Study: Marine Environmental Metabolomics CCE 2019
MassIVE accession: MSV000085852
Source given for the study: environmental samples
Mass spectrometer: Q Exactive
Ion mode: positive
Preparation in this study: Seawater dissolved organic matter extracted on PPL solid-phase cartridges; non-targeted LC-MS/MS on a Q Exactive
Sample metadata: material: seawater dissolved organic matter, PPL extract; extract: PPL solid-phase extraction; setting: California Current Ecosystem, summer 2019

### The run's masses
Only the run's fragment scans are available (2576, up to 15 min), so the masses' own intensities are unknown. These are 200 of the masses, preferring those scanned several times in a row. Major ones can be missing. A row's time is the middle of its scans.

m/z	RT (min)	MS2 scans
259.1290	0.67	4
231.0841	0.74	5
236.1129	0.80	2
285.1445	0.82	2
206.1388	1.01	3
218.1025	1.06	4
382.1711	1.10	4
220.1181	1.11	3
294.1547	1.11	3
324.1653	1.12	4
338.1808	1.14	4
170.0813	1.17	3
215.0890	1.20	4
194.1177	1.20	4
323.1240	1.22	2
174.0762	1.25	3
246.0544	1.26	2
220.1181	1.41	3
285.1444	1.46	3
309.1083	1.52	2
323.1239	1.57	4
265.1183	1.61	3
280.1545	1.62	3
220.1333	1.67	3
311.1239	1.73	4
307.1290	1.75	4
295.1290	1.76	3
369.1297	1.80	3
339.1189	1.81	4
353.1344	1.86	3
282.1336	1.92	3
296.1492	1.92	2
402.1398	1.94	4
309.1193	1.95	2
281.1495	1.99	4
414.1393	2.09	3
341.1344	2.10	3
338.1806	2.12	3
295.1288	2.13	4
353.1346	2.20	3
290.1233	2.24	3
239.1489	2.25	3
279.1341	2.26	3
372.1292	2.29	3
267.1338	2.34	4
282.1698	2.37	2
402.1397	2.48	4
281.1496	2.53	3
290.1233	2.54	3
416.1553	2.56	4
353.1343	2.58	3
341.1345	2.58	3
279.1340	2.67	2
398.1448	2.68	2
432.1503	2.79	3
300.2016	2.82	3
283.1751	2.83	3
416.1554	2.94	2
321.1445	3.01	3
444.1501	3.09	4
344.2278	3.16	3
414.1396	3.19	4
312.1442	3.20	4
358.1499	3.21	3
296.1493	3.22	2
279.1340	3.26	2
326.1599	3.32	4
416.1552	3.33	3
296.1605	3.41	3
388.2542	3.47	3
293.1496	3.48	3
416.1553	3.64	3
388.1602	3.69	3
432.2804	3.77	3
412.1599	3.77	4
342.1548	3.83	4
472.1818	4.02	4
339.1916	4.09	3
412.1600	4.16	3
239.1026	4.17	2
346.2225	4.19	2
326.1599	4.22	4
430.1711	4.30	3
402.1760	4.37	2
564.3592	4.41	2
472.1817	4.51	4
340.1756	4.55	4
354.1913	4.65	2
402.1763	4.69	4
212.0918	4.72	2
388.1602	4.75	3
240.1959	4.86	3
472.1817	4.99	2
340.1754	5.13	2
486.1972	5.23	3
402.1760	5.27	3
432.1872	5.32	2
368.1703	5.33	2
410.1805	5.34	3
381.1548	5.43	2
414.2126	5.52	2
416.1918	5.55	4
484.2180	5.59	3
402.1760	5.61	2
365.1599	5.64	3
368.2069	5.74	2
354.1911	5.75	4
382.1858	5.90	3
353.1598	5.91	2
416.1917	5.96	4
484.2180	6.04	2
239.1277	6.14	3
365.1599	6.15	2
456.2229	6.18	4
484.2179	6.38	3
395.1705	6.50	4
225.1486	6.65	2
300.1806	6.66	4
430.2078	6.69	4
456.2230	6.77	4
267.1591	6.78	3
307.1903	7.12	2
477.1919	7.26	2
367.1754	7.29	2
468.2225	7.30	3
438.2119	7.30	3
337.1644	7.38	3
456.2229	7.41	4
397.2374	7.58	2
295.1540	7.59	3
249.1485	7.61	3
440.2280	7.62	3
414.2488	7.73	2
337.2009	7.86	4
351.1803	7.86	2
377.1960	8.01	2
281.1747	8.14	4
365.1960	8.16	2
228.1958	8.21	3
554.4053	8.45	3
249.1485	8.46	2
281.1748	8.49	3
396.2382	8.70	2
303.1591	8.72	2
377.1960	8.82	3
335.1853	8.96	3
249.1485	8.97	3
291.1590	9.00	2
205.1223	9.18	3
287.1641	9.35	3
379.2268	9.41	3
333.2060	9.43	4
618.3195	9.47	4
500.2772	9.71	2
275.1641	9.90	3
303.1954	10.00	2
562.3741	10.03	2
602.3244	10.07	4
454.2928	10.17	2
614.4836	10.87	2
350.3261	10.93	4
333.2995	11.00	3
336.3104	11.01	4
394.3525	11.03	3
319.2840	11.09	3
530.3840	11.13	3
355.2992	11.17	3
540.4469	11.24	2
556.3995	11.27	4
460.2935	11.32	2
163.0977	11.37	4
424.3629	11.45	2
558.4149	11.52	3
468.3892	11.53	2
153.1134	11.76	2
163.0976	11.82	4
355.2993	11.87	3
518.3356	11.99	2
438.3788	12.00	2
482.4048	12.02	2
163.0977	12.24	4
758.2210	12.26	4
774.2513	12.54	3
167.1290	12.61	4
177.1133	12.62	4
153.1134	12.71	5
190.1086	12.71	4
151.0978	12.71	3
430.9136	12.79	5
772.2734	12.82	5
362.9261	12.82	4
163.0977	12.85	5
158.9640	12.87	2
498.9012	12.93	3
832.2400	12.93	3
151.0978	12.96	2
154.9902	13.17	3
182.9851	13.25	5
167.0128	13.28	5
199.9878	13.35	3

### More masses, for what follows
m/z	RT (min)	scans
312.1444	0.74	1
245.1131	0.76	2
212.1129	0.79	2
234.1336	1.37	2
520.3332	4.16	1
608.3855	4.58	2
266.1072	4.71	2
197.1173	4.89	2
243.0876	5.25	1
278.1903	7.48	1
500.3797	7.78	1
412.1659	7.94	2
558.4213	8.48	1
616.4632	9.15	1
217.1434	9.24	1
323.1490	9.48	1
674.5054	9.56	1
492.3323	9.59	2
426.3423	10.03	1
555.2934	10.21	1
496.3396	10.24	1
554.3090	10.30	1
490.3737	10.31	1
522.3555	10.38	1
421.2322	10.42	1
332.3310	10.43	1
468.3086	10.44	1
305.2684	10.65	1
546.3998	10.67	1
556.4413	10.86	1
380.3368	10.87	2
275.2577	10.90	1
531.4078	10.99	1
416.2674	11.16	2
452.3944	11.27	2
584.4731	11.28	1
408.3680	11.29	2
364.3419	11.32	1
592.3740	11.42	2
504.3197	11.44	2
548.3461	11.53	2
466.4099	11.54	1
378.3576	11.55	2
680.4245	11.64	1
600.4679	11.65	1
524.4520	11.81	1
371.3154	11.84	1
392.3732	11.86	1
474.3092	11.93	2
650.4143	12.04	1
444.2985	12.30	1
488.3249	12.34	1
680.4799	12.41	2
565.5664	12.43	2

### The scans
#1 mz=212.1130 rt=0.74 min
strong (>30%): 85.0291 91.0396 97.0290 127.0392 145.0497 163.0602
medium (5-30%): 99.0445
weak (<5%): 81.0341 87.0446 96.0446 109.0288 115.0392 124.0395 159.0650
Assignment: Tentatively Methyl beta-galactoside, COC1OC(CO)C(O)C(O)C1O or a related isomer (C7H14O6, [M+NH4]+). (p = 0.51). Class: Organooxygen compounds.
Peak formulas, by exact mass:
- 163.0602: C6H11O5+
- 145.0497: C6H9O4+
- 127.0392: C6H7O3+
- 109.0288: C6H5O2+
- 99.0445: C5H7O2+
- 97.0290: C5H5O2+
- 91.0396: C3H7O3+
- 85.0291: C4H5O2+

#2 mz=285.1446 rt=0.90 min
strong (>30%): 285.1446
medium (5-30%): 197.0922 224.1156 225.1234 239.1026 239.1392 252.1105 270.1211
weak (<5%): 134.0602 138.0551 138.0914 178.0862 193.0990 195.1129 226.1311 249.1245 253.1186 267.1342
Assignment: [M+H]+ of C13H20N2O5, probably Palythene, CC=CNC1=C(OC)C(=NCC(=O)O)CC(O)(CO)C1. (p = 0.76).
Peak formulas, by exact mass:
- 285.1446: C13H21N2O5+ (precursor)
- 270.1211: C12H18N2O5+•
- 267.1342: C13H19N2O4+
- 253.1186: C12H17N2O4+
- 252.1105: C12H16N2O4+•
- 249.1245: C13H17N2O3+
- 239.1392: C12H19N2O3+
- 239.1026: C11H15N2O4+
- 226.1311: C11H18N2O3+•
- 225.1234: C11H17N2O3+
- 224.1156: C11H16N2O3+•
- 197.0922: C9H13N2O3+
- 195.1129: C10H15N2O2+
- 178.0862: C10H12NO2+
- 138.0914: C8H12NO+
- 138.0551: C7H8NO2+
- 134.0602: C8H8NO+
Structure candidates for C13H20N2O5 [M+H]+, most likely first:
- Palythene, CC=CNC1=C(OC)C(=NCC(=O)O)CC(O)(CO)C1 (0.76)
- none of these (0.24)

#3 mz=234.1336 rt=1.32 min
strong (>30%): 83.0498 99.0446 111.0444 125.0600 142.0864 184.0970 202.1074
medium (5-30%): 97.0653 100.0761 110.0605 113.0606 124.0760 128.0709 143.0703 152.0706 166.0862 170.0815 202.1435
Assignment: Tentatively N-(4-hydroxy-2,5-dimethoxy-6-methyloxan-3-yl)acetamide, COC1OC(C)C(OC)C(O)C1NC(C)=O or a related isomer (C10H19NO5, [M+H]+). (p = 0.51).
Peak formulas, by exact mass:
- 202.1074: C9H16NO4+
- 184.0970: C9H14NO3+
- 170.0815: C8H12NO3+
- 166.0862: C9H12NO2+
- 152.0706: C8H10NO2+
- 143.0703: C7H11O3+
- 142.0864: C7H12NO2+
- 128.0709: C6H10NO2+
- 125.0600: C7H9O2+
- 124.0760: C7H10NO+
- 113.0606: C6H9O2+
- 111.0444: C6H7O2+
- 110.0605: C6H8NO+
- 100.0761: C5H10NO+
- 99.0446: C5H7O2+
- 97.0653: C6H9O+
- 83.0498: C5H7O+

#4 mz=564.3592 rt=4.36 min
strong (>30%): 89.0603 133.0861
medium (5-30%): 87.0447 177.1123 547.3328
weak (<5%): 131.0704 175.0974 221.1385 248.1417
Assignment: Putatively dodecaethylene glycol (C24H50O13, [M+NH4]+): OCCOCCOCCOCCOCCOCCOCCOCCOCCOCCOCCOCCO.
Peak formulas, by exact mass:
- 547.3328: C24H51O13+
- 221.1385: C10H21O5+
- 177.1123: C8H17O4+
- 175.0974: C8H15O4+
- 131.0704: C6H11O3+
- 89.0603: C4H9O2+
- 87.0447: C4H7O2+

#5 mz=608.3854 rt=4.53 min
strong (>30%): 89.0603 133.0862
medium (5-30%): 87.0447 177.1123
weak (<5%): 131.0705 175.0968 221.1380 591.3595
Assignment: Level 3: C26H54O14 | [M+NH4]+ | HO-PEG13-OH or isomer | OCCOCCOCCOCCOCCOCCOCCOCCOCCOCCOCCOCCOCCO.
Peak formulas, by exact mass:
- 177.1123: C8H17O4+
- 89.0603: C4H9O2+
- 87.0447: C4H7O2+

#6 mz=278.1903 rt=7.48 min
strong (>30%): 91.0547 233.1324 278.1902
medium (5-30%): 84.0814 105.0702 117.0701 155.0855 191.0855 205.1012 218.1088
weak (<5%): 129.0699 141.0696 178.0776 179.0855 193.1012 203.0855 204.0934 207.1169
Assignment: Putatively Amitriptyline (C20H23N, [M+H]+): CN(C)CCC=C1c2ccccc2CCc2ccccc21.
Peak formulas, by exact mass:
- 278.1902: C20H24N+ (precursor)
- 233.1324: C18H17+
- 218.1088: C17H14+•
- 207.1169: C16H15+
- 205.1012: C16H13+
- 193.1012: C15H13+
- 191.0855: C15H11+
- 179.0855: C14H11+
- 155.0855: C12H11+
- 141.0696: C11H9+
- 129.0699: C10H9+
- 117.0701: C9H9+
- 105.0702: C8H9+
- 91.0547: C7H7+ benzyl/tropylium
- 84.0814: C5H10N+

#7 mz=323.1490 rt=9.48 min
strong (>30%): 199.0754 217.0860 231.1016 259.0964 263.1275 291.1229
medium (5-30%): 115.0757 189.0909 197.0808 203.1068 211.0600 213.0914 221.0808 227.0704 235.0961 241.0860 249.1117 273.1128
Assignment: Tentatively COC(=O)CCC(C)=CCC1=C(C)C(=O)C(OC)=C(OC)C1=O or a related isomer (C17H22O6, [M+H]+). (p = 0.51).
Peak formulas, by exact mass:
- 291.1229: C16H19O5+
- 273.1128: C16H17O4+
- 259.0964: C15H15O4+
- 241.0860: C15H13O3+
- 231.1016: C14H15O3+
- 227.0704: C14H11O3+
- 221.0808: C12H13O4+
- 217.0860: C13H13O3+
- 213.0914: C14H13O2+
- 211.0600: C10H11O5+
- 203.1068: C13H15O2+
- 197.0808: C10H13O4+
- 189.0909: C12H13O2+
- 115.0757: C6H11O2+
Structure candidates for C17H22O6 [M+H]+, most likely first:
- COC(=O)CCC(C)=CCC1=C(C)C(=O)C(OC)=C(OC)C1=O (0.35)
- COC(=O)C1CCC(C2=C(C)C(=O)C(OC)=C(OC)C2=O)CC1 (0.03)
- none of these (0.62)

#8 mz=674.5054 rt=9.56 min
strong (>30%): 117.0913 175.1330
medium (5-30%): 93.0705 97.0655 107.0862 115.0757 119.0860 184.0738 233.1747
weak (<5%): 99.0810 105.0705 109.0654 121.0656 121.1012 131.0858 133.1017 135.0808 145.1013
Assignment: [M+NH4]+ of C33H68O12; best candidate, uncertain: PPG (11), CC(O)COC(C)COC(C)COC(C)COC(C)COC(C)COC(C)COC(C)COC(C)COC(C)COC(C)CO. (p = 0.67). Class: Organooxygen compounds.
Peak formulas, by exact mass:
- 233.1747: C12H25O4+
- 175.1330: C9H19O3+
- 135.0808: C9H11O+
- 131.0858: C10H11+
- 121.1012: C9H13+
- 121.0656: C8H9O+
- 119.0860: C9H11+
- 117.0913: C6H13O2+
- 115.0757: C6H11O2+
- 109.0654: C7H9O+
- 107.0862: C8H11+
- 105.0705: C8H9+
- 99.0810: C6H11O+
- 97.0655: C6H9O+
- 93.0705: C7H9+
Structure candidates for C33H68O12 [M+NH4]+, most likely first:
- PPG (11), CC(O)COC(C)COC(C)COC(C)COC(C)COC(C)COC(C)COC(C)COC(C)COC(C)COC(C)CO (0.67)
- none of these (0.33)

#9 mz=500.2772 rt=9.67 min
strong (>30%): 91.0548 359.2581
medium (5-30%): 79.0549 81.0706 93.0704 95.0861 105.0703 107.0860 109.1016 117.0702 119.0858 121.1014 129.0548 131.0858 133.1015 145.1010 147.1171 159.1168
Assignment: Level 3: LPE 20:5 | C25H42NO7P | [M+H]+. Double-bond position and branching are not determined.
Peak formulas, by exact mass:
- 359.2581: C23H35O3+
- 159.1168: C12H15+
- 147.1171: C11H15+
- 131.0858: C10H11+
- 129.0548: C6H9O3+
- 121.1014: C9H13+
- 119.0858: C9H11+
- 117.0702: C9H9+
- 109.1016: C8H13+
- 107.0860: C8H11+
- 105.0703: C8H9+
- 95.0861: C7H11+
- 93.0704: C7H9+
- 91.0548: C7H7+
- 81.0706: C6H9+
- 79.0549: C6H7+

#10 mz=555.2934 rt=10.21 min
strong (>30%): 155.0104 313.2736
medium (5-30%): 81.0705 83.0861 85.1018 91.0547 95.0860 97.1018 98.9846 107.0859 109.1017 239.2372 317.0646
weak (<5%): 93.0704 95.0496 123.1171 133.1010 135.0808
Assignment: Likely the lipid LPI 16:0 (C25H49O12P, [M+H-H2O]+). (p = 0.80).
Peak formulas, by exact mass:
- 317.0646: C9H18O10P+
- 313.2736: C19H37O3+
- 239.2372: C16H31O+
- 155.0104: C3H8O5P+
- 135.0808: C9H11O+
- 123.1171: C9H15+
- 109.1017: C8H13+
- 107.0859: C8H11+
- 98.9846: H4O4P+
- 97.1018: C7H13+
- 95.0860: C7H11+
- 95.0496: C6H7O+
- 93.0704: C7H9+
- 91.0547: C7H7+
- 85.1018: C6H13+
- 83.0861: C6H11+
- 81.0705: C6H9+

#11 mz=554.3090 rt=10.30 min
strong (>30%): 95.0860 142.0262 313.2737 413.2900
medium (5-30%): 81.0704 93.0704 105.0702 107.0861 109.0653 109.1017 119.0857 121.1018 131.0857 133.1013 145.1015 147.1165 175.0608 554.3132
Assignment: A weak lead: PE 20:1;O2, C25H48NO10P, [M+H]+. (p = 0.68).
Peak formulas, by exact mass:
- 554.3132: C25H49NO10P+ (precursor)
- 413.2900: C23H41O6+
- 313.2737: C19H37O3+
- 175.0608: C7H11O5+
- 147.1165: C11H15+
- 142.0262: C2H9NO4P+
- 131.0857: C10H11+
- 121.1018: C9H13+
- 119.0857: C9H11+
- 109.1017: C8H13+
- 109.0653: C7H9O+
- 107.0861: C8H11+
- 105.0702: C8H9+
- 95.0860: C7H11+
- 93.0704: C7H9+
- 81.0704: C6H9+

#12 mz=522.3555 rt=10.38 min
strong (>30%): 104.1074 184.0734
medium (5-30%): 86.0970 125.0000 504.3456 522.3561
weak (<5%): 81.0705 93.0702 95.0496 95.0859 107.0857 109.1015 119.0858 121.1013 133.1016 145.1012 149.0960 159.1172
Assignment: Fragments are those of a lysophosphatidylcholine. Mass fits LPC 18:1, C26H52NO7P, as [M+H]+.
Peak formulas, by exact mass:
- 522.3561: C26H53NO7P+ (precursor)
- 504.3456: C26H51NO6P+
- 184.0734: C5H15NO4P+
- 125.0000: C2H6O4P+
- 104.1074: C5H14NO+
- 86.0970: C5H12N+

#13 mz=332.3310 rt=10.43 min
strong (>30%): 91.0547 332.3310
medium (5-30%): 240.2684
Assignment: [M]+ of C23H42N: Benzyl-dimethyl-tetradecylammonium, CCCCCCCCCCCCCC[N+](C)(C)Cc1ccccc1, or an isomer much like it. (p = 0.95). Class: Benzene and substituted derivatives.
Peak formulas, by exact mass:
- 332.3310: C23H42N+ (precursor)
- 240.2684: C16H34N+
- 91.0547: C7H7+

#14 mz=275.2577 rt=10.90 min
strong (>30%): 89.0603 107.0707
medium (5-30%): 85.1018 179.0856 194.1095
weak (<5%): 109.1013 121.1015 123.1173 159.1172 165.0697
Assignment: Likely 2-(2-dodecoxyethoxy)ethanol, CCCCCCCCCCCCOCCOCCO or a close isomer (C16H34O3, [M+H]+). (p = 0.74).
Peak formulas, by exact mass:
- 107.0707: C4H11O3+
- 85.1018: C6H13+

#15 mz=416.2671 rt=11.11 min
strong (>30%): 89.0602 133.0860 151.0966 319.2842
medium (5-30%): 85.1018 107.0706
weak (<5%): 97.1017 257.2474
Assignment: Likely 2-[2-(2-dodecoxyethoxy)ethoxy]ethyl hydrogen sulfate, CCCCCCCCCCCCOCCOCCOCCOS(=O)(=O)O or a close isomer (C18H38O7S, [M+NH4]+). (p = 0.70).
Peak formulas, by exact mass:
- 319.2842: C18H39O4+
- 257.2474: C16H33O2+
- 151.0966: C6H15O4+
- 107.0706: C4H11O3+
- 89.0602: C4H9O2+
- 85.1018: C6H13+

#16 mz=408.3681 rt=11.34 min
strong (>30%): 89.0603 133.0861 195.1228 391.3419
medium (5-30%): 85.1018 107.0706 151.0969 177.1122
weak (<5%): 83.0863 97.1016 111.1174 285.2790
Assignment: Tentatively 2-[2-[2-(2-tetradecoxyethoxy)ethoxy]ethoxy]ethanol, CCCCCCCCCCCCCCOCCOCCOCCOCCO or a related isomer (C22H46O5, [M+NH4]+). (p = 0.69). Class: Organooxygen compounds.
Peak formulas, by exact mass:
- 391.3419: C22H47O5+
- 195.1228: C8H19O5+
- 151.0969: C6H15O4+
- 107.0706: C4H11O3+
- 97.1016: C7H13+
- 85.1018: C6H13+

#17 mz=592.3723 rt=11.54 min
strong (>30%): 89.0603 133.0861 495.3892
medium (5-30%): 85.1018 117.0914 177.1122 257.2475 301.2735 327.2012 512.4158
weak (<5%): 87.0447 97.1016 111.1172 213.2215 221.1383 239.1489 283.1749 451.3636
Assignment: Tentatively CCCCCCCCCCCCOCCOCCOCCOCCOCCOCCOCCOS(=O)(=O)O or a related isomer (C26H54O11S, [M+NH4]+). (p = 0.57).
Peak formulas, by exact mass:
- 495.3892: C26H55O8+
- 327.2012: C14H31O8+
- 257.2475: C16H33O2+
- 177.1122: C8H17O4+
- 117.0914: C6H13O2+
- 97.1016: C7H13+
- 89.0603: C4H9O2+
- 85.1018: C6H13+

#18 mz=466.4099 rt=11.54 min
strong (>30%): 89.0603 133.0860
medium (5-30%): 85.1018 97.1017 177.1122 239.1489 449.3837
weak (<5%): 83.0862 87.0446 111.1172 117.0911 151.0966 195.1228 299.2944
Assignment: Tentatively CCCCCCCCCCCCCCCOCCOCCOCCOCCOCCO or a related isomer (C25H52O6, [M+NH4]+). (p = 0.54).
Peak formulas, by exact mass:
- 449.3837: C25H53O6+
- 239.1489: C10H23O6+
- 195.1228: C8H19O5+
- 151.0966: C6H15O4+
- 97.1017: C7H13+
- 85.1018: C6H13+
- 83.0862: C6H11+

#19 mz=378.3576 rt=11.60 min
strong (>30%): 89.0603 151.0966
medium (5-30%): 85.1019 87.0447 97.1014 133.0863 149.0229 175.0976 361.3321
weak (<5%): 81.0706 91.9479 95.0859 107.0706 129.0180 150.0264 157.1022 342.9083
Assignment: Tentatively 2-[2-(2-pentadecoxyethoxy)ethoxy]ethanol, CCCCCCCCCCCCCCCOCCOCCOCCO or a related isomer (C21H44O4, [M+NH4]+). (p = 0.64). Class: Organooxygen compounds.
Peak formulas, by exact mass:
- 361.3321: C21H45O4+
- 151.0966: C6H15O4+
- 97.1014: C7H13+
- 87.0447: C4H7O2+
- 85.1019: C6H13+

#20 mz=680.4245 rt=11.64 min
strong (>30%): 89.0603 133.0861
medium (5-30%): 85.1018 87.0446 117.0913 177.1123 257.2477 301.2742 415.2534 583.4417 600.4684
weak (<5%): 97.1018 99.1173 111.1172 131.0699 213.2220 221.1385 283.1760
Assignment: Tentatively CCCCCCCCCCCCOCCOCCOCCOCCOCCOCCOCCOCCOCCOS(=O)(=O)O or a related isomer (C30H62O13S, [M+NH4]+). (p = 0.55). Class: Organic sulfuric acids and derivatives.
Peak formulas, by exact mass:
- 583.4417: C30H63O10+
- 301.2742: C18H37O3+
- 257.2477: C16H33O2+
- 221.1385: C10H21O5+
- 177.1123: C8H17O4+
- 117.0913: C6H13O2+
- 89.0603: C4H9O2+
- 87.0446: C4H7O2+
- 85.1018: C6H13+

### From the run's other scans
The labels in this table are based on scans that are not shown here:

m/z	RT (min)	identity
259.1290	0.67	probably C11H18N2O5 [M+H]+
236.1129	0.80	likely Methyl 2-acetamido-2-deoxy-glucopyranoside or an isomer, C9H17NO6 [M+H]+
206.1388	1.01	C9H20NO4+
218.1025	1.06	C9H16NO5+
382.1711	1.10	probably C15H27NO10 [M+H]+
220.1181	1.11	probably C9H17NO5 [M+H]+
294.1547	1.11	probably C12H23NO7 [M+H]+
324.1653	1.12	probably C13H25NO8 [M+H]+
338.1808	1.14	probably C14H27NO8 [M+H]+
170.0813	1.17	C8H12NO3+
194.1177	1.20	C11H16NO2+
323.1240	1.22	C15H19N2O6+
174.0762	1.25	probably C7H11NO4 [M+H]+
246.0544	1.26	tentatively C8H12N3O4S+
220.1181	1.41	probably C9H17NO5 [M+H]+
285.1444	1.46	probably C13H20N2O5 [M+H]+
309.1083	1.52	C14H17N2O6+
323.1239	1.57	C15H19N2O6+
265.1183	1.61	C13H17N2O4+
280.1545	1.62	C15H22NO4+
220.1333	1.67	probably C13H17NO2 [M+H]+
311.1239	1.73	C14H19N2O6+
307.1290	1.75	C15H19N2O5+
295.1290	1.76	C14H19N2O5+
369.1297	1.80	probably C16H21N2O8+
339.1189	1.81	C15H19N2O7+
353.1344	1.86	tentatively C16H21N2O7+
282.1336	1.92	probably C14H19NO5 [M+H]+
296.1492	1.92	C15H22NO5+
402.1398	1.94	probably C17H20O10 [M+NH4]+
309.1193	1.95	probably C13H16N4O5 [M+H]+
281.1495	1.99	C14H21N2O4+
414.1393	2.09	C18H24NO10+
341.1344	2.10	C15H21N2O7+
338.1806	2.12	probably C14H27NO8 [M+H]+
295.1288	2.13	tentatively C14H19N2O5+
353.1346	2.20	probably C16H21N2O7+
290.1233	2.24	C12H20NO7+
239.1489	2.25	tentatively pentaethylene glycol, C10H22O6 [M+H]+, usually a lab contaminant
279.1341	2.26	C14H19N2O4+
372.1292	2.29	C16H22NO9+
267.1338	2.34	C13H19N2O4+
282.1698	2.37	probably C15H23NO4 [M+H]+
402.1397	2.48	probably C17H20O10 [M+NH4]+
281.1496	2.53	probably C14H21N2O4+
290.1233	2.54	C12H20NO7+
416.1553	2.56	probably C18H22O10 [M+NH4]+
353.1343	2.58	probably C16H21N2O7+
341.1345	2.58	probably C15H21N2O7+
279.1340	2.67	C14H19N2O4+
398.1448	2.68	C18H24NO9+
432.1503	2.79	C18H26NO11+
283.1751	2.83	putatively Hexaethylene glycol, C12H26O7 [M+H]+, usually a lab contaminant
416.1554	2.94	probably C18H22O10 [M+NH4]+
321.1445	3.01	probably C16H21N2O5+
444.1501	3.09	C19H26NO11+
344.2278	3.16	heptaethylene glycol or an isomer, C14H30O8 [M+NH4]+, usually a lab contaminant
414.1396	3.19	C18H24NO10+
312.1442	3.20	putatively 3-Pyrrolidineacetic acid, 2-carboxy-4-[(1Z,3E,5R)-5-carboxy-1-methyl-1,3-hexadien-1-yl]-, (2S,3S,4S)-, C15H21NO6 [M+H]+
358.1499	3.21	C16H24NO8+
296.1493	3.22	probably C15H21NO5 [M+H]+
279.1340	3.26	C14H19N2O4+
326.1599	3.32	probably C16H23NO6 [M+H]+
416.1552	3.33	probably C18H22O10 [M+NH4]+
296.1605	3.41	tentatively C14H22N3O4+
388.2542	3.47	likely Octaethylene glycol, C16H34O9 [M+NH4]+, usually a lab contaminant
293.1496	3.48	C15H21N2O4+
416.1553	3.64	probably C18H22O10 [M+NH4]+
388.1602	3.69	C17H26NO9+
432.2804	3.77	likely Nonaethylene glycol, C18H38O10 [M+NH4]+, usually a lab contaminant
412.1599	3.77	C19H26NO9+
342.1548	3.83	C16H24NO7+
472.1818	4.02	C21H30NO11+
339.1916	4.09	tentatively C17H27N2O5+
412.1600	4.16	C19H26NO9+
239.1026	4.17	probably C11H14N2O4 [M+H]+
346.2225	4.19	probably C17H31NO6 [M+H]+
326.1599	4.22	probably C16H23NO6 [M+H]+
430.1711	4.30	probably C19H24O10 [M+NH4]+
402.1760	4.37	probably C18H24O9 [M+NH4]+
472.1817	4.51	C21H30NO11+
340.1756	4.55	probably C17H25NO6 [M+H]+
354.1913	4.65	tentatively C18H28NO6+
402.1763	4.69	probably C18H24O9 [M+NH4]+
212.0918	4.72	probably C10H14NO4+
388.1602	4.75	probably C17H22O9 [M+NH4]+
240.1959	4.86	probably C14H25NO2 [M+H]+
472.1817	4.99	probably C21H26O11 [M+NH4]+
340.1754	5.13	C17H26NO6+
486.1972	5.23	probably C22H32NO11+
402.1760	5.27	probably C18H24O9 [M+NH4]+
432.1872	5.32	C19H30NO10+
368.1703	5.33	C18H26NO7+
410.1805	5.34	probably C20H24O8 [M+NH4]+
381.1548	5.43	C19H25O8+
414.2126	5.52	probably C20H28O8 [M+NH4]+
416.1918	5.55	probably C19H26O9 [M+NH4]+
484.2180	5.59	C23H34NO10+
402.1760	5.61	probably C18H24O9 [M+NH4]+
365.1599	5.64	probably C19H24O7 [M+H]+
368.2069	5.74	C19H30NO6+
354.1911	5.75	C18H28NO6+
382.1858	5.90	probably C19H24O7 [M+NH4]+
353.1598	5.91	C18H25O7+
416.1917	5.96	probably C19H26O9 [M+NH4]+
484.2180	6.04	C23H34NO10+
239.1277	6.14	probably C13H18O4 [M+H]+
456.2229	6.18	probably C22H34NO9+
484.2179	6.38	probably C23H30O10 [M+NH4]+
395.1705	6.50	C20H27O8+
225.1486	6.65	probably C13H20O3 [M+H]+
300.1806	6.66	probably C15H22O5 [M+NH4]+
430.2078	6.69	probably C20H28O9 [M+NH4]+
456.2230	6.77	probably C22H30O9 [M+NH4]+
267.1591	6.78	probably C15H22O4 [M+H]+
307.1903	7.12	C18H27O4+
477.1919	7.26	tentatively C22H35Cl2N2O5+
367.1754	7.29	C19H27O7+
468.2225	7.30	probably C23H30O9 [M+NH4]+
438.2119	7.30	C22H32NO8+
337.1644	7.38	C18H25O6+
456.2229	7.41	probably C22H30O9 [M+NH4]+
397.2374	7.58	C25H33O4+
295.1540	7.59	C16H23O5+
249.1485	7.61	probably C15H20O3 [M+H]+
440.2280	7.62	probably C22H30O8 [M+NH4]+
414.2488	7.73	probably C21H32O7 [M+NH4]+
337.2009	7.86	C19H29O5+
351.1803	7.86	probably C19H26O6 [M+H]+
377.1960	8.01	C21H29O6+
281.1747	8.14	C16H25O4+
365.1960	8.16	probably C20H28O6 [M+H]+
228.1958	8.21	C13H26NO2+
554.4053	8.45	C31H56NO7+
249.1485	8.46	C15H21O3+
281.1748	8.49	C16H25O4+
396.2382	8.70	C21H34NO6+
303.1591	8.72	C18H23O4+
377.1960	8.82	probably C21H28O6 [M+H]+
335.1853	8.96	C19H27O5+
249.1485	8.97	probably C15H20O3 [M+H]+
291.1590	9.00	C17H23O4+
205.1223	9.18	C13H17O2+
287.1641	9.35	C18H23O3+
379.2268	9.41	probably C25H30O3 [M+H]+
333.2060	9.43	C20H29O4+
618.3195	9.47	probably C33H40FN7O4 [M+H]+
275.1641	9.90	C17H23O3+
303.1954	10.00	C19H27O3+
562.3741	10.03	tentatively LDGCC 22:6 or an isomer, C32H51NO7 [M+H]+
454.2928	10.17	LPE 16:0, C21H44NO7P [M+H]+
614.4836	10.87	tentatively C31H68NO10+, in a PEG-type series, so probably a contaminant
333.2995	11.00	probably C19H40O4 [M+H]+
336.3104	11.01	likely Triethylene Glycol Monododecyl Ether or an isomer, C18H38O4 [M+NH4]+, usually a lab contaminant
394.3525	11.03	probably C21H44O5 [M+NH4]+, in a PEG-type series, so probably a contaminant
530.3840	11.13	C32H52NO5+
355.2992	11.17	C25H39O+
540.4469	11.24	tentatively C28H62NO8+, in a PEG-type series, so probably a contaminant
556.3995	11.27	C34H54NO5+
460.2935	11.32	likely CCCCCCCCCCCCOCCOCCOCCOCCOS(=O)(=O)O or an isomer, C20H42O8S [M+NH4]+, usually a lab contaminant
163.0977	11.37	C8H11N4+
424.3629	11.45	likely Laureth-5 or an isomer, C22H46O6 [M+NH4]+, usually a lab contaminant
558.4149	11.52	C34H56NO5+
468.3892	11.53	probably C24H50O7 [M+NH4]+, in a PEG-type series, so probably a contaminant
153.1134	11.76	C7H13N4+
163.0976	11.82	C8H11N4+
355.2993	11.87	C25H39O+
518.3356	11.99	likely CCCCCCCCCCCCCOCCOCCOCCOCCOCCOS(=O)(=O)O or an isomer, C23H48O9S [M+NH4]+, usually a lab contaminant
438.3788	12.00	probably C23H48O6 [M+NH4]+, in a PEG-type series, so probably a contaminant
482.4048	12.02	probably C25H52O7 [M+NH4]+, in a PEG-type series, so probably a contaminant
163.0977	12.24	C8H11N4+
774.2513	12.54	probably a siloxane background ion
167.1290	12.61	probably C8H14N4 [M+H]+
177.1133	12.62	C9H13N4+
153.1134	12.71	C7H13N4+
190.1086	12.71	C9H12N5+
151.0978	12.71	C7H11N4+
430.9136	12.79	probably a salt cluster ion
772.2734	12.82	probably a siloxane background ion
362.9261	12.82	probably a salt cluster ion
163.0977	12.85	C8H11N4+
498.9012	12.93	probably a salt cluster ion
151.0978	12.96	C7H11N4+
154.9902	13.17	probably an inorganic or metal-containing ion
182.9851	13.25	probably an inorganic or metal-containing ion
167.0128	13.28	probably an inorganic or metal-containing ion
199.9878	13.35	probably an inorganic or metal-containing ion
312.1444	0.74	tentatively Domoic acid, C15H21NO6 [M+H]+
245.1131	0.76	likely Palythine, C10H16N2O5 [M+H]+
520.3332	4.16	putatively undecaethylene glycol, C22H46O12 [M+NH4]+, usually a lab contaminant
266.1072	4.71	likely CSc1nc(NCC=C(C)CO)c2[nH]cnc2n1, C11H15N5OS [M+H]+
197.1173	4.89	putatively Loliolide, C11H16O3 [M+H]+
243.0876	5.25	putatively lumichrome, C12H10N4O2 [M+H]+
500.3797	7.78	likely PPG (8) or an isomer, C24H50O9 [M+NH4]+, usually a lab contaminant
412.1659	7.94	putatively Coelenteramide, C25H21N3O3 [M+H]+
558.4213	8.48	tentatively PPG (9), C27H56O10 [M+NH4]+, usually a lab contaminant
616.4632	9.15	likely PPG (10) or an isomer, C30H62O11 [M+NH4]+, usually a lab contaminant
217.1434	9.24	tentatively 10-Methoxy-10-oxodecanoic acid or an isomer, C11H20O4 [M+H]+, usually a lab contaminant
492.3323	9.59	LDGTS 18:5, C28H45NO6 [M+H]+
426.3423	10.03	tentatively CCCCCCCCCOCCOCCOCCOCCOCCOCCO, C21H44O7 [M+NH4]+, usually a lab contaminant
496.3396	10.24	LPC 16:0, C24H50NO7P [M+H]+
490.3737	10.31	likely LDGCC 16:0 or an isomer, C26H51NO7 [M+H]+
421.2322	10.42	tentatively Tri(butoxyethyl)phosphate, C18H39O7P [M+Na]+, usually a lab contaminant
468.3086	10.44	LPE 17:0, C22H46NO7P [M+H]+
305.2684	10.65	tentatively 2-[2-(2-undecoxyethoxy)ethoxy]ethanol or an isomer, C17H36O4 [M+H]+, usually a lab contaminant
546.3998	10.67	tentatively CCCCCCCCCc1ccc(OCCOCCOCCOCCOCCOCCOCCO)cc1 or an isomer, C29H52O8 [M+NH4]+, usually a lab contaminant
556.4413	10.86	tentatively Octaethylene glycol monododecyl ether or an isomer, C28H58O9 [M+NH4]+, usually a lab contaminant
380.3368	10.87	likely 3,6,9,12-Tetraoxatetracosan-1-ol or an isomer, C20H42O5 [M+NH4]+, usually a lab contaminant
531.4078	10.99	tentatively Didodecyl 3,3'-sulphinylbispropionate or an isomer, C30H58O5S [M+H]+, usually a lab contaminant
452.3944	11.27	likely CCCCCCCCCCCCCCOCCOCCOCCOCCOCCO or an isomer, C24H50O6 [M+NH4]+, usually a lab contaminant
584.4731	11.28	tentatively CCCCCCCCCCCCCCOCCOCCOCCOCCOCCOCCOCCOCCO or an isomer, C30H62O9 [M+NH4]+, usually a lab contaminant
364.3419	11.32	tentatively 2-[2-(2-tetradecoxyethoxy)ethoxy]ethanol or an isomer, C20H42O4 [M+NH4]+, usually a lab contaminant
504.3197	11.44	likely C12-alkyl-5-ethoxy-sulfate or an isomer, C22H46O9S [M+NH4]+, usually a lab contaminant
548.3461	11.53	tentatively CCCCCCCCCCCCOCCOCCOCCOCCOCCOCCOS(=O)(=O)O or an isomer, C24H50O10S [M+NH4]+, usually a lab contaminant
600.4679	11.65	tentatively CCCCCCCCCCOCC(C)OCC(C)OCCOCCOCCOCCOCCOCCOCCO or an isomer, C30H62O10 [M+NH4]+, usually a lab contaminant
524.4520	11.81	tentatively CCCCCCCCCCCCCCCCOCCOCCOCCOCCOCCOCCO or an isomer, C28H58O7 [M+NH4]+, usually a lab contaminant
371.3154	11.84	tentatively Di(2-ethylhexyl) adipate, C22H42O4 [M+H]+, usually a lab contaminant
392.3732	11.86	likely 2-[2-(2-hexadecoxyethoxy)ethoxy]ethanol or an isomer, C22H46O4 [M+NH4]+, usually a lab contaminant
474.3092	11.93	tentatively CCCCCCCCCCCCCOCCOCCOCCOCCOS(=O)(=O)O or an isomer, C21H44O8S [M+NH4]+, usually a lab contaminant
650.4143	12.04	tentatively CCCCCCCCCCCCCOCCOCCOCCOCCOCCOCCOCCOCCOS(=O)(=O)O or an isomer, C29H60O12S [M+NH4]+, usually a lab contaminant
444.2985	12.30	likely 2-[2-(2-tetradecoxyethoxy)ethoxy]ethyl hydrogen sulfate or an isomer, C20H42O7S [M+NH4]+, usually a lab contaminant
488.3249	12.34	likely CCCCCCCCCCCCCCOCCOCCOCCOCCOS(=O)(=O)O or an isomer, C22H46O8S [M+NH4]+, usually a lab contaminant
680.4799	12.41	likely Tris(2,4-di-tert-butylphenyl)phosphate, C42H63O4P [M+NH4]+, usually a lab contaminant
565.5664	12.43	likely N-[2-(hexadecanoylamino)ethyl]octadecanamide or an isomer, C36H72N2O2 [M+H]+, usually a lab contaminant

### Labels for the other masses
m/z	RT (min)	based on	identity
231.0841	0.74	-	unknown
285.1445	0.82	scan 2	likely Palythene, C13H20N2O5 [M+H]+
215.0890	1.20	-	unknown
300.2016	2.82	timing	probably [M+NH4]+ of the molecule that gives 283.1751 (putatively Hexaethylene glycol), usually a lab contaminant
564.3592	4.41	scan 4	putatively dodecaethylene glycol, C24H50O13 [M+NH4]+, usually a lab contaminant
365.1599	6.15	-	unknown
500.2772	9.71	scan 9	LPE 20:5, C25H42NO7P [M+H]+
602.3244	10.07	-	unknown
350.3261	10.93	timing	probably [M+NH4]+ of the molecule that gives 333.2995 (C19H40O4)
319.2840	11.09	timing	probably [M+H]+ of the molecule that gives 336.3104 (likely Triethylene Glycol Monododecyl Ether or an isomer), usually a lab contaminant
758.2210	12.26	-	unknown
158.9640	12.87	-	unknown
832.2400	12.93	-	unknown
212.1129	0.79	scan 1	tentatively Methyl beta-galactoside or an isomer, C7H14O6 [M+NH4]+
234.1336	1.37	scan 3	tentatively N-(4-hydroxy-2,5-dimethoxy-6-methyloxan-3-yl)acetamide or an isomer, C10H19NO5 [M+H]+
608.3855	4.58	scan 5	tentatively HO-PEG13-OH or an isomer, C26H54O14 [M+NH4]+, usually a lab contaminant
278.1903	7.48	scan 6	putatively Amitriptyline, C20H23N [M+H]+
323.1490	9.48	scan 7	tentatively COC(=O)CCC(C)=CCC1=C(C)C(=O)C(OC)=C(OC)C1=O or an isomer, C17H22O6 [M+H]+
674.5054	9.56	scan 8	tentatively PPG (11), C33H68O12 [M+NH4]+, usually a lab contaminant
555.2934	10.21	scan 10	likely LPI 16:0, C25H49O12P [M+H-H2O]+
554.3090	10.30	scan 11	tentatively PE 20:1;O2, C25H48NO10P [M+H]+
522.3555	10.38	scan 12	LPC 18:1, C26H52NO7P [M+H]+
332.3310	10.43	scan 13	Benzyl-dimethyl-tetradecylammonium or an isomer, C23H42N [M]+, usually a lab contaminant
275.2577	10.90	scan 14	likely 2-(2-dodecoxyethoxy)ethanol or an isomer, C16H34O3 [M+H]+, usually a lab contaminant
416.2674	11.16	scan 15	likely 2-[2-(2-dodecoxyethoxy)ethoxy]ethyl hydrogen sulfate or an isomer, C18H38O7S [M+NH4]+, usually a lab contaminant
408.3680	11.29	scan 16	tentatively 2-[2-[2-(2-tetradecoxyethoxy)ethoxy]ethoxy]ethanol or an isomer, C22H46O5 [M+NH4]+, usually a lab contaminant
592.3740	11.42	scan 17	tentatively CCCCCCCCCCCCOCCOCCOCCOCCOCCOCCOCCOS(=O)(=O)O or an isomer, C26H54O11S [M+NH4]+, usually a lab contaminant
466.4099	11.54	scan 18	tentatively CCCCCCCCCCCCCCCOCCOCCOCCOCCOCCO or an isomer, C25H52O6 [M+NH4]+, usually a lab contaminant
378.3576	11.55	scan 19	tentatively 2-[2-(2-pentadecoxyethoxy)ethoxy]ethanol or an isomer, C21H44O4 [M+NH4]+, usually a lab contaminant
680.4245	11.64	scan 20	tentatively CCCCCCCCCCCCOCCOCCOCCOCCOCCOCCOCCOCCOCCOS(=O)(=O)O or an isomer, C30H62O13S [M+NH4]+, usually a lab contaminant

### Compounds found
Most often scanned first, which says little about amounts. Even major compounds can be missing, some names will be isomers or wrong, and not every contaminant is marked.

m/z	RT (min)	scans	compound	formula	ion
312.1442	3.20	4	putatively 3-Pyrrolidineacetic acid, 2-carboxy-4-[(1Z,3E,5R)-5-carboxy-1-methyl-1,3-hexadien-1-yl]-, (2S,3S,4S)-	C15H21NO6	[M+H]+
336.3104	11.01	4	likely Triethylene Glycol Monododecyl Ether or an isomer, usually a lab contaminant	C18H38O4	[M+NH4]+
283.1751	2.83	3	putatively Hexaethylene glycol, usually a lab contaminant	C12H26O7	[M+H]+
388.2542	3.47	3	likely Octaethylene glycol, usually a lab contaminant	C16H34O9	[M+NH4]+
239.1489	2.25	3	tentatively pentaethylene glycol, usually a lab contaminant	C10H22O6	[M+H]+
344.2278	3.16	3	heptaethylene glycol or an isomer, usually a lab contaminant	C14H30O8	[M+NH4]+
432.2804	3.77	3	likely Nonaethylene glycol, usually a lab contaminant	C18H38O10	[M+NH4]+
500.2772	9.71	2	LPE 20:5	C25H42NO7P	[M+H]+
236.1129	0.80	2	likely Methyl 2-acetamido-2-deoxy-glucopyranoside or an isomer	C9H17NO6	[M+H]+
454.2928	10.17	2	LPE 16:0	C21H44NO7P	[M+H]+
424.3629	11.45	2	likely Laureth-5 or an isomer, usually a lab contaminant	C22H46O6	[M+NH4]+
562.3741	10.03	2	tentatively LDGCC 22:6 or an isomer	C32H51NO7	[M+H]+
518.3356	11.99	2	likely CCCCCCCCCCCCCOCCOCCOCCOCCOCCOS(=O)(=O)O or an isomer, usually a lab contaminant	C23H48O9S	[M+NH4]+
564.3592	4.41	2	putatively dodecaethylene glycol, usually a lab contaminant	C24H50O13	[M+NH4]+
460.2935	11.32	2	likely CCCCCCCCCCCCOCCOCCOCCOCCOS(=O)(=O)O or an isomer, usually a lab contaminant	C20H42O8S	[M+NH4]+
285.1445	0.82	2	likely Palythene	C13H20N2O5	[M+H]+
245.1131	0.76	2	likely Palythine	C10H16N2O5	[M+H]+
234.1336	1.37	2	tentatively N-(4-hydroxy-2,5-dimethoxy-6-methyloxan-3-yl)acetamide or an isomer	C10H19NO5	[M+H]+
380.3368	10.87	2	likely 3,6,9,12-Tetraoxatetracosan-1-ol or an isomer, usually a lab contaminant	C20H42O5	[M+NH4]+
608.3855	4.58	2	tentatively HO-PEG13-OH or an isomer, usually a lab contaminant	C26H54O14	[M+NH4]+
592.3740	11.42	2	tentatively CCCCCCCCCCCCOCCOCCOCCOCCOCCOCCOCCOS(=O)(=O)O or an isomer, usually a lab contaminant	C26H54O11S	[M+NH4]+
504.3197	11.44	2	likely C12-alkyl-5-ethoxy-sulfate or an isomer, usually a lab contaminant	C22H46O9S	[M+NH4]+
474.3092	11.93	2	tentatively CCCCCCCCCCCCCOCCOCCOCCOCCOS(=O)(=O)O or an isomer, usually a lab contaminant	C21H44O8S	[M+NH4]+
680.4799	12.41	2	likely Tris(2,4-di-tert-butylphenyl)phosphate, usually a lab contaminant	C42H63O4P	[M+NH4]+
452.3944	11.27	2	likely CCCCCCCCCCCCCCOCCOCCOCCOCCOCCO or an isomer, usually a lab contaminant	C24H50O6	[M+NH4]+
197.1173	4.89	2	putatively Loliolide	C11H16O3	[M+H]+
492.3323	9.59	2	LDGTS 18:5	C28H45NO6	[M+H]+
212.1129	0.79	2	tentatively Methyl beta-galactoside or an isomer	C7H14O6	[M+NH4]+
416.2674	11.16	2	likely 2-[2-(2-dodecoxyethoxy)ethoxy]ethyl hydrogen sulfate or an isomer, usually a lab contaminant	C18H38O7S	[M+NH4]+
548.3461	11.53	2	tentatively CCCCCCCCCCCCOCCOCCOCCOCCOCCOCCOS(=O)(=O)O or an isomer, usually a lab contaminant	C24H50O10S	[M+NH4]+
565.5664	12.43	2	likely N-[2-(hexadecanoylamino)ethyl]octadecanamide or an isomer, usually a lab contaminant	C36H72N2O2	[M+H]+
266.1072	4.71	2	likely CSc1nc(NCC=C(C)CO)c2[nH]cnc2n1	C11H15N5OS	[M+H]+
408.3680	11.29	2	tentatively 2-[2-[2-(2-tetradecoxyethoxy)ethoxy]ethoxy]ethanol or an isomer, usually a lab contaminant	C22H46O5	[M+NH4]+
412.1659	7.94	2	putatively Coelenteramide	C25H21N3O3	[M+H]+
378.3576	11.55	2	tentatively 2-[2-(2-pentadecoxyethoxy)ethoxy]ethanol or an isomer, usually a lab contaminant	C21H44O4	[M+NH4]+
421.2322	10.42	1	tentatively Tri(butoxyethyl)phosphate, usually a lab contaminant	C18H39O7P	[M+Na]+
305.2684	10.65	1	tentatively 2-[2-(2-undecoxyethoxy)ethoxy]ethanol or an isomer, usually a lab contaminant	C17H36O4	[M+H]+
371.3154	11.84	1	tentatively Di(2-ethylhexyl) adipate, usually a lab contaminant	C22H42O4	[M+H]+
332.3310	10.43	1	Benzyl-dimethyl-tetradecylammonium or an isomer, usually a lab contaminant	C23H42N	[M]+
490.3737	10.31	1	likely LDGCC 16:0 or an isomer	C26H51NO7	[M+H]+
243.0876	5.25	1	putatively lumichrome	C12H10N4O2	[M+H]+
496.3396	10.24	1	LPC 16:0	C24H50NO7P	[M+H]+
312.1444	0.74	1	tentatively Domoic acid	C15H21NO6	[M+H]+
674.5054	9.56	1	tentatively PPG (11), usually a lab contaminant	C33H68O12	[M+NH4]+
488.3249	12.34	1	likely CCCCCCCCCCCCCCOCCOCCOCCOCCOS(=O)(=O)O or an isomer, usually a lab contaminant	C22H46O8S	[M+NH4]+
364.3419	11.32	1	tentatively 2-[2-(2-tetradecoxyethoxy)ethoxy]ethanol or an isomer, usually a lab contaminant	C20H42O4	[M+NH4]+
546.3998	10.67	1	tentatively CCCCCCCCCc1ccc(OCCOCCOCCOCCOCCOCCOCCO)cc1 or an isomer, usually a lab contaminant	C29H52O8	[M+NH4]+
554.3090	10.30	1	tentatively PE 20:1;O2	C25H48NO10P	[M+H]+
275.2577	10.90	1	likely 2-(2-dodecoxyethoxy)ethanol or an isomer, usually a lab contaminant	C16H34O3	[M+H]+
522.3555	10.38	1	LPC 18:1	C26H52NO7P	[M+H]+
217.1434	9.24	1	tentatively 10-Methoxy-10-oxodecanoic acid or an isomer, usually a lab contaminant	C11H20O4	[M+H]+
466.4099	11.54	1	tentatively CCCCCCCCCCCCCCCOCCOCCOCCOCCOCCO or an isomer, usually a lab contaminant	C25H52O6	[M+NH4]+
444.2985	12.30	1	likely 2-[2-(2-tetradecoxyethoxy)ethoxy]ethyl hydrogen sulfate or an isomer, usually a lab contaminant	C20H42O7S	[M+NH4]+
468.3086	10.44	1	LPE 17:0	C22H46NO7P	[M+H]+
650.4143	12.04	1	tentatively CCCCCCCCCCCCCOCCOCCOCCOCCOCCOCCOCCOCCOS(=O)(=O)O or an isomer, usually a lab contaminant	C29H60O12S	[M+NH4]+
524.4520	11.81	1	tentatively CCCCCCCCCCCCCCCCOCCOCCOCCOCCOCCOCCO or an isomer, usually a lab contaminant	C28H58O7	[M+NH4]+
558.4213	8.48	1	tentatively PPG (9), usually a lab contaminant	C27H56O10	[M+NH4]+
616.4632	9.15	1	likely PPG (10) or an isomer, usually a lab contaminant	C30H62O11	[M+NH4]+
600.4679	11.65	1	tentatively CCCCCCCCCCOCC(C)OCC(C)OCCOCCOCCOCCOCCOCCOCCO or an isomer, usually a lab contaminant	C30H62O10	[M+NH4]+
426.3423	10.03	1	tentatively CCCCCCCCCOCCOCCOCCOCCOCCOCCO, usually a lab contaminant	C21H44O7	[M+NH4]+
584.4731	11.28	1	tentatively CCCCCCCCCCCCCCOCCOCCOCCOCCOCCOCCOCCOCCO or an isomer, usually a lab contaminant	C30H62O9	[M+NH4]+
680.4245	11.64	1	tentatively CCCCCCCCCCCCOCCOCCOCCOCCOCCOCCOCCOCCOCCOS(=O)(=O)O or an isomer, usually a lab contaminant	C30H62O13S	[M+NH4]+
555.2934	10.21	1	likely LPI 16:0	C25H49O12P	[M+H-H2O]+
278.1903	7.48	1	putatively Amitriptyline	C20H23N	[M+H]+
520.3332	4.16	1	putatively undecaethylene glycol, usually a lab contaminant	C22H46O12	[M+NH4]+
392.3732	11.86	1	likely 2-[2-(2-hexadecoxyethoxy)ethoxy]ethanol or an isomer, usually a lab contaminant	C22H46O4	[M+NH4]+
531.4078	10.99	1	tentatively Didodecyl 3,3'-sulphinylbispropionate or an isomer, usually a lab contaminant	C30H58O5S	[M+H]+
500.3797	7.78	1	likely PPG (8) or an isomer, usually a lab contaminant	C24H50O9	[M+NH4]+
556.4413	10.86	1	tentatively Octaethylene glycol monododecyl ether or an isomer, usually a lab contaminant	C28H58O9	[M+NH4]+
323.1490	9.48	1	tentatively COC(=O)CCC(C)=CCC1=C(C)C(=O)C(OC)=C(OC)C1=O or an isomer	C17H22O6	[M+H]+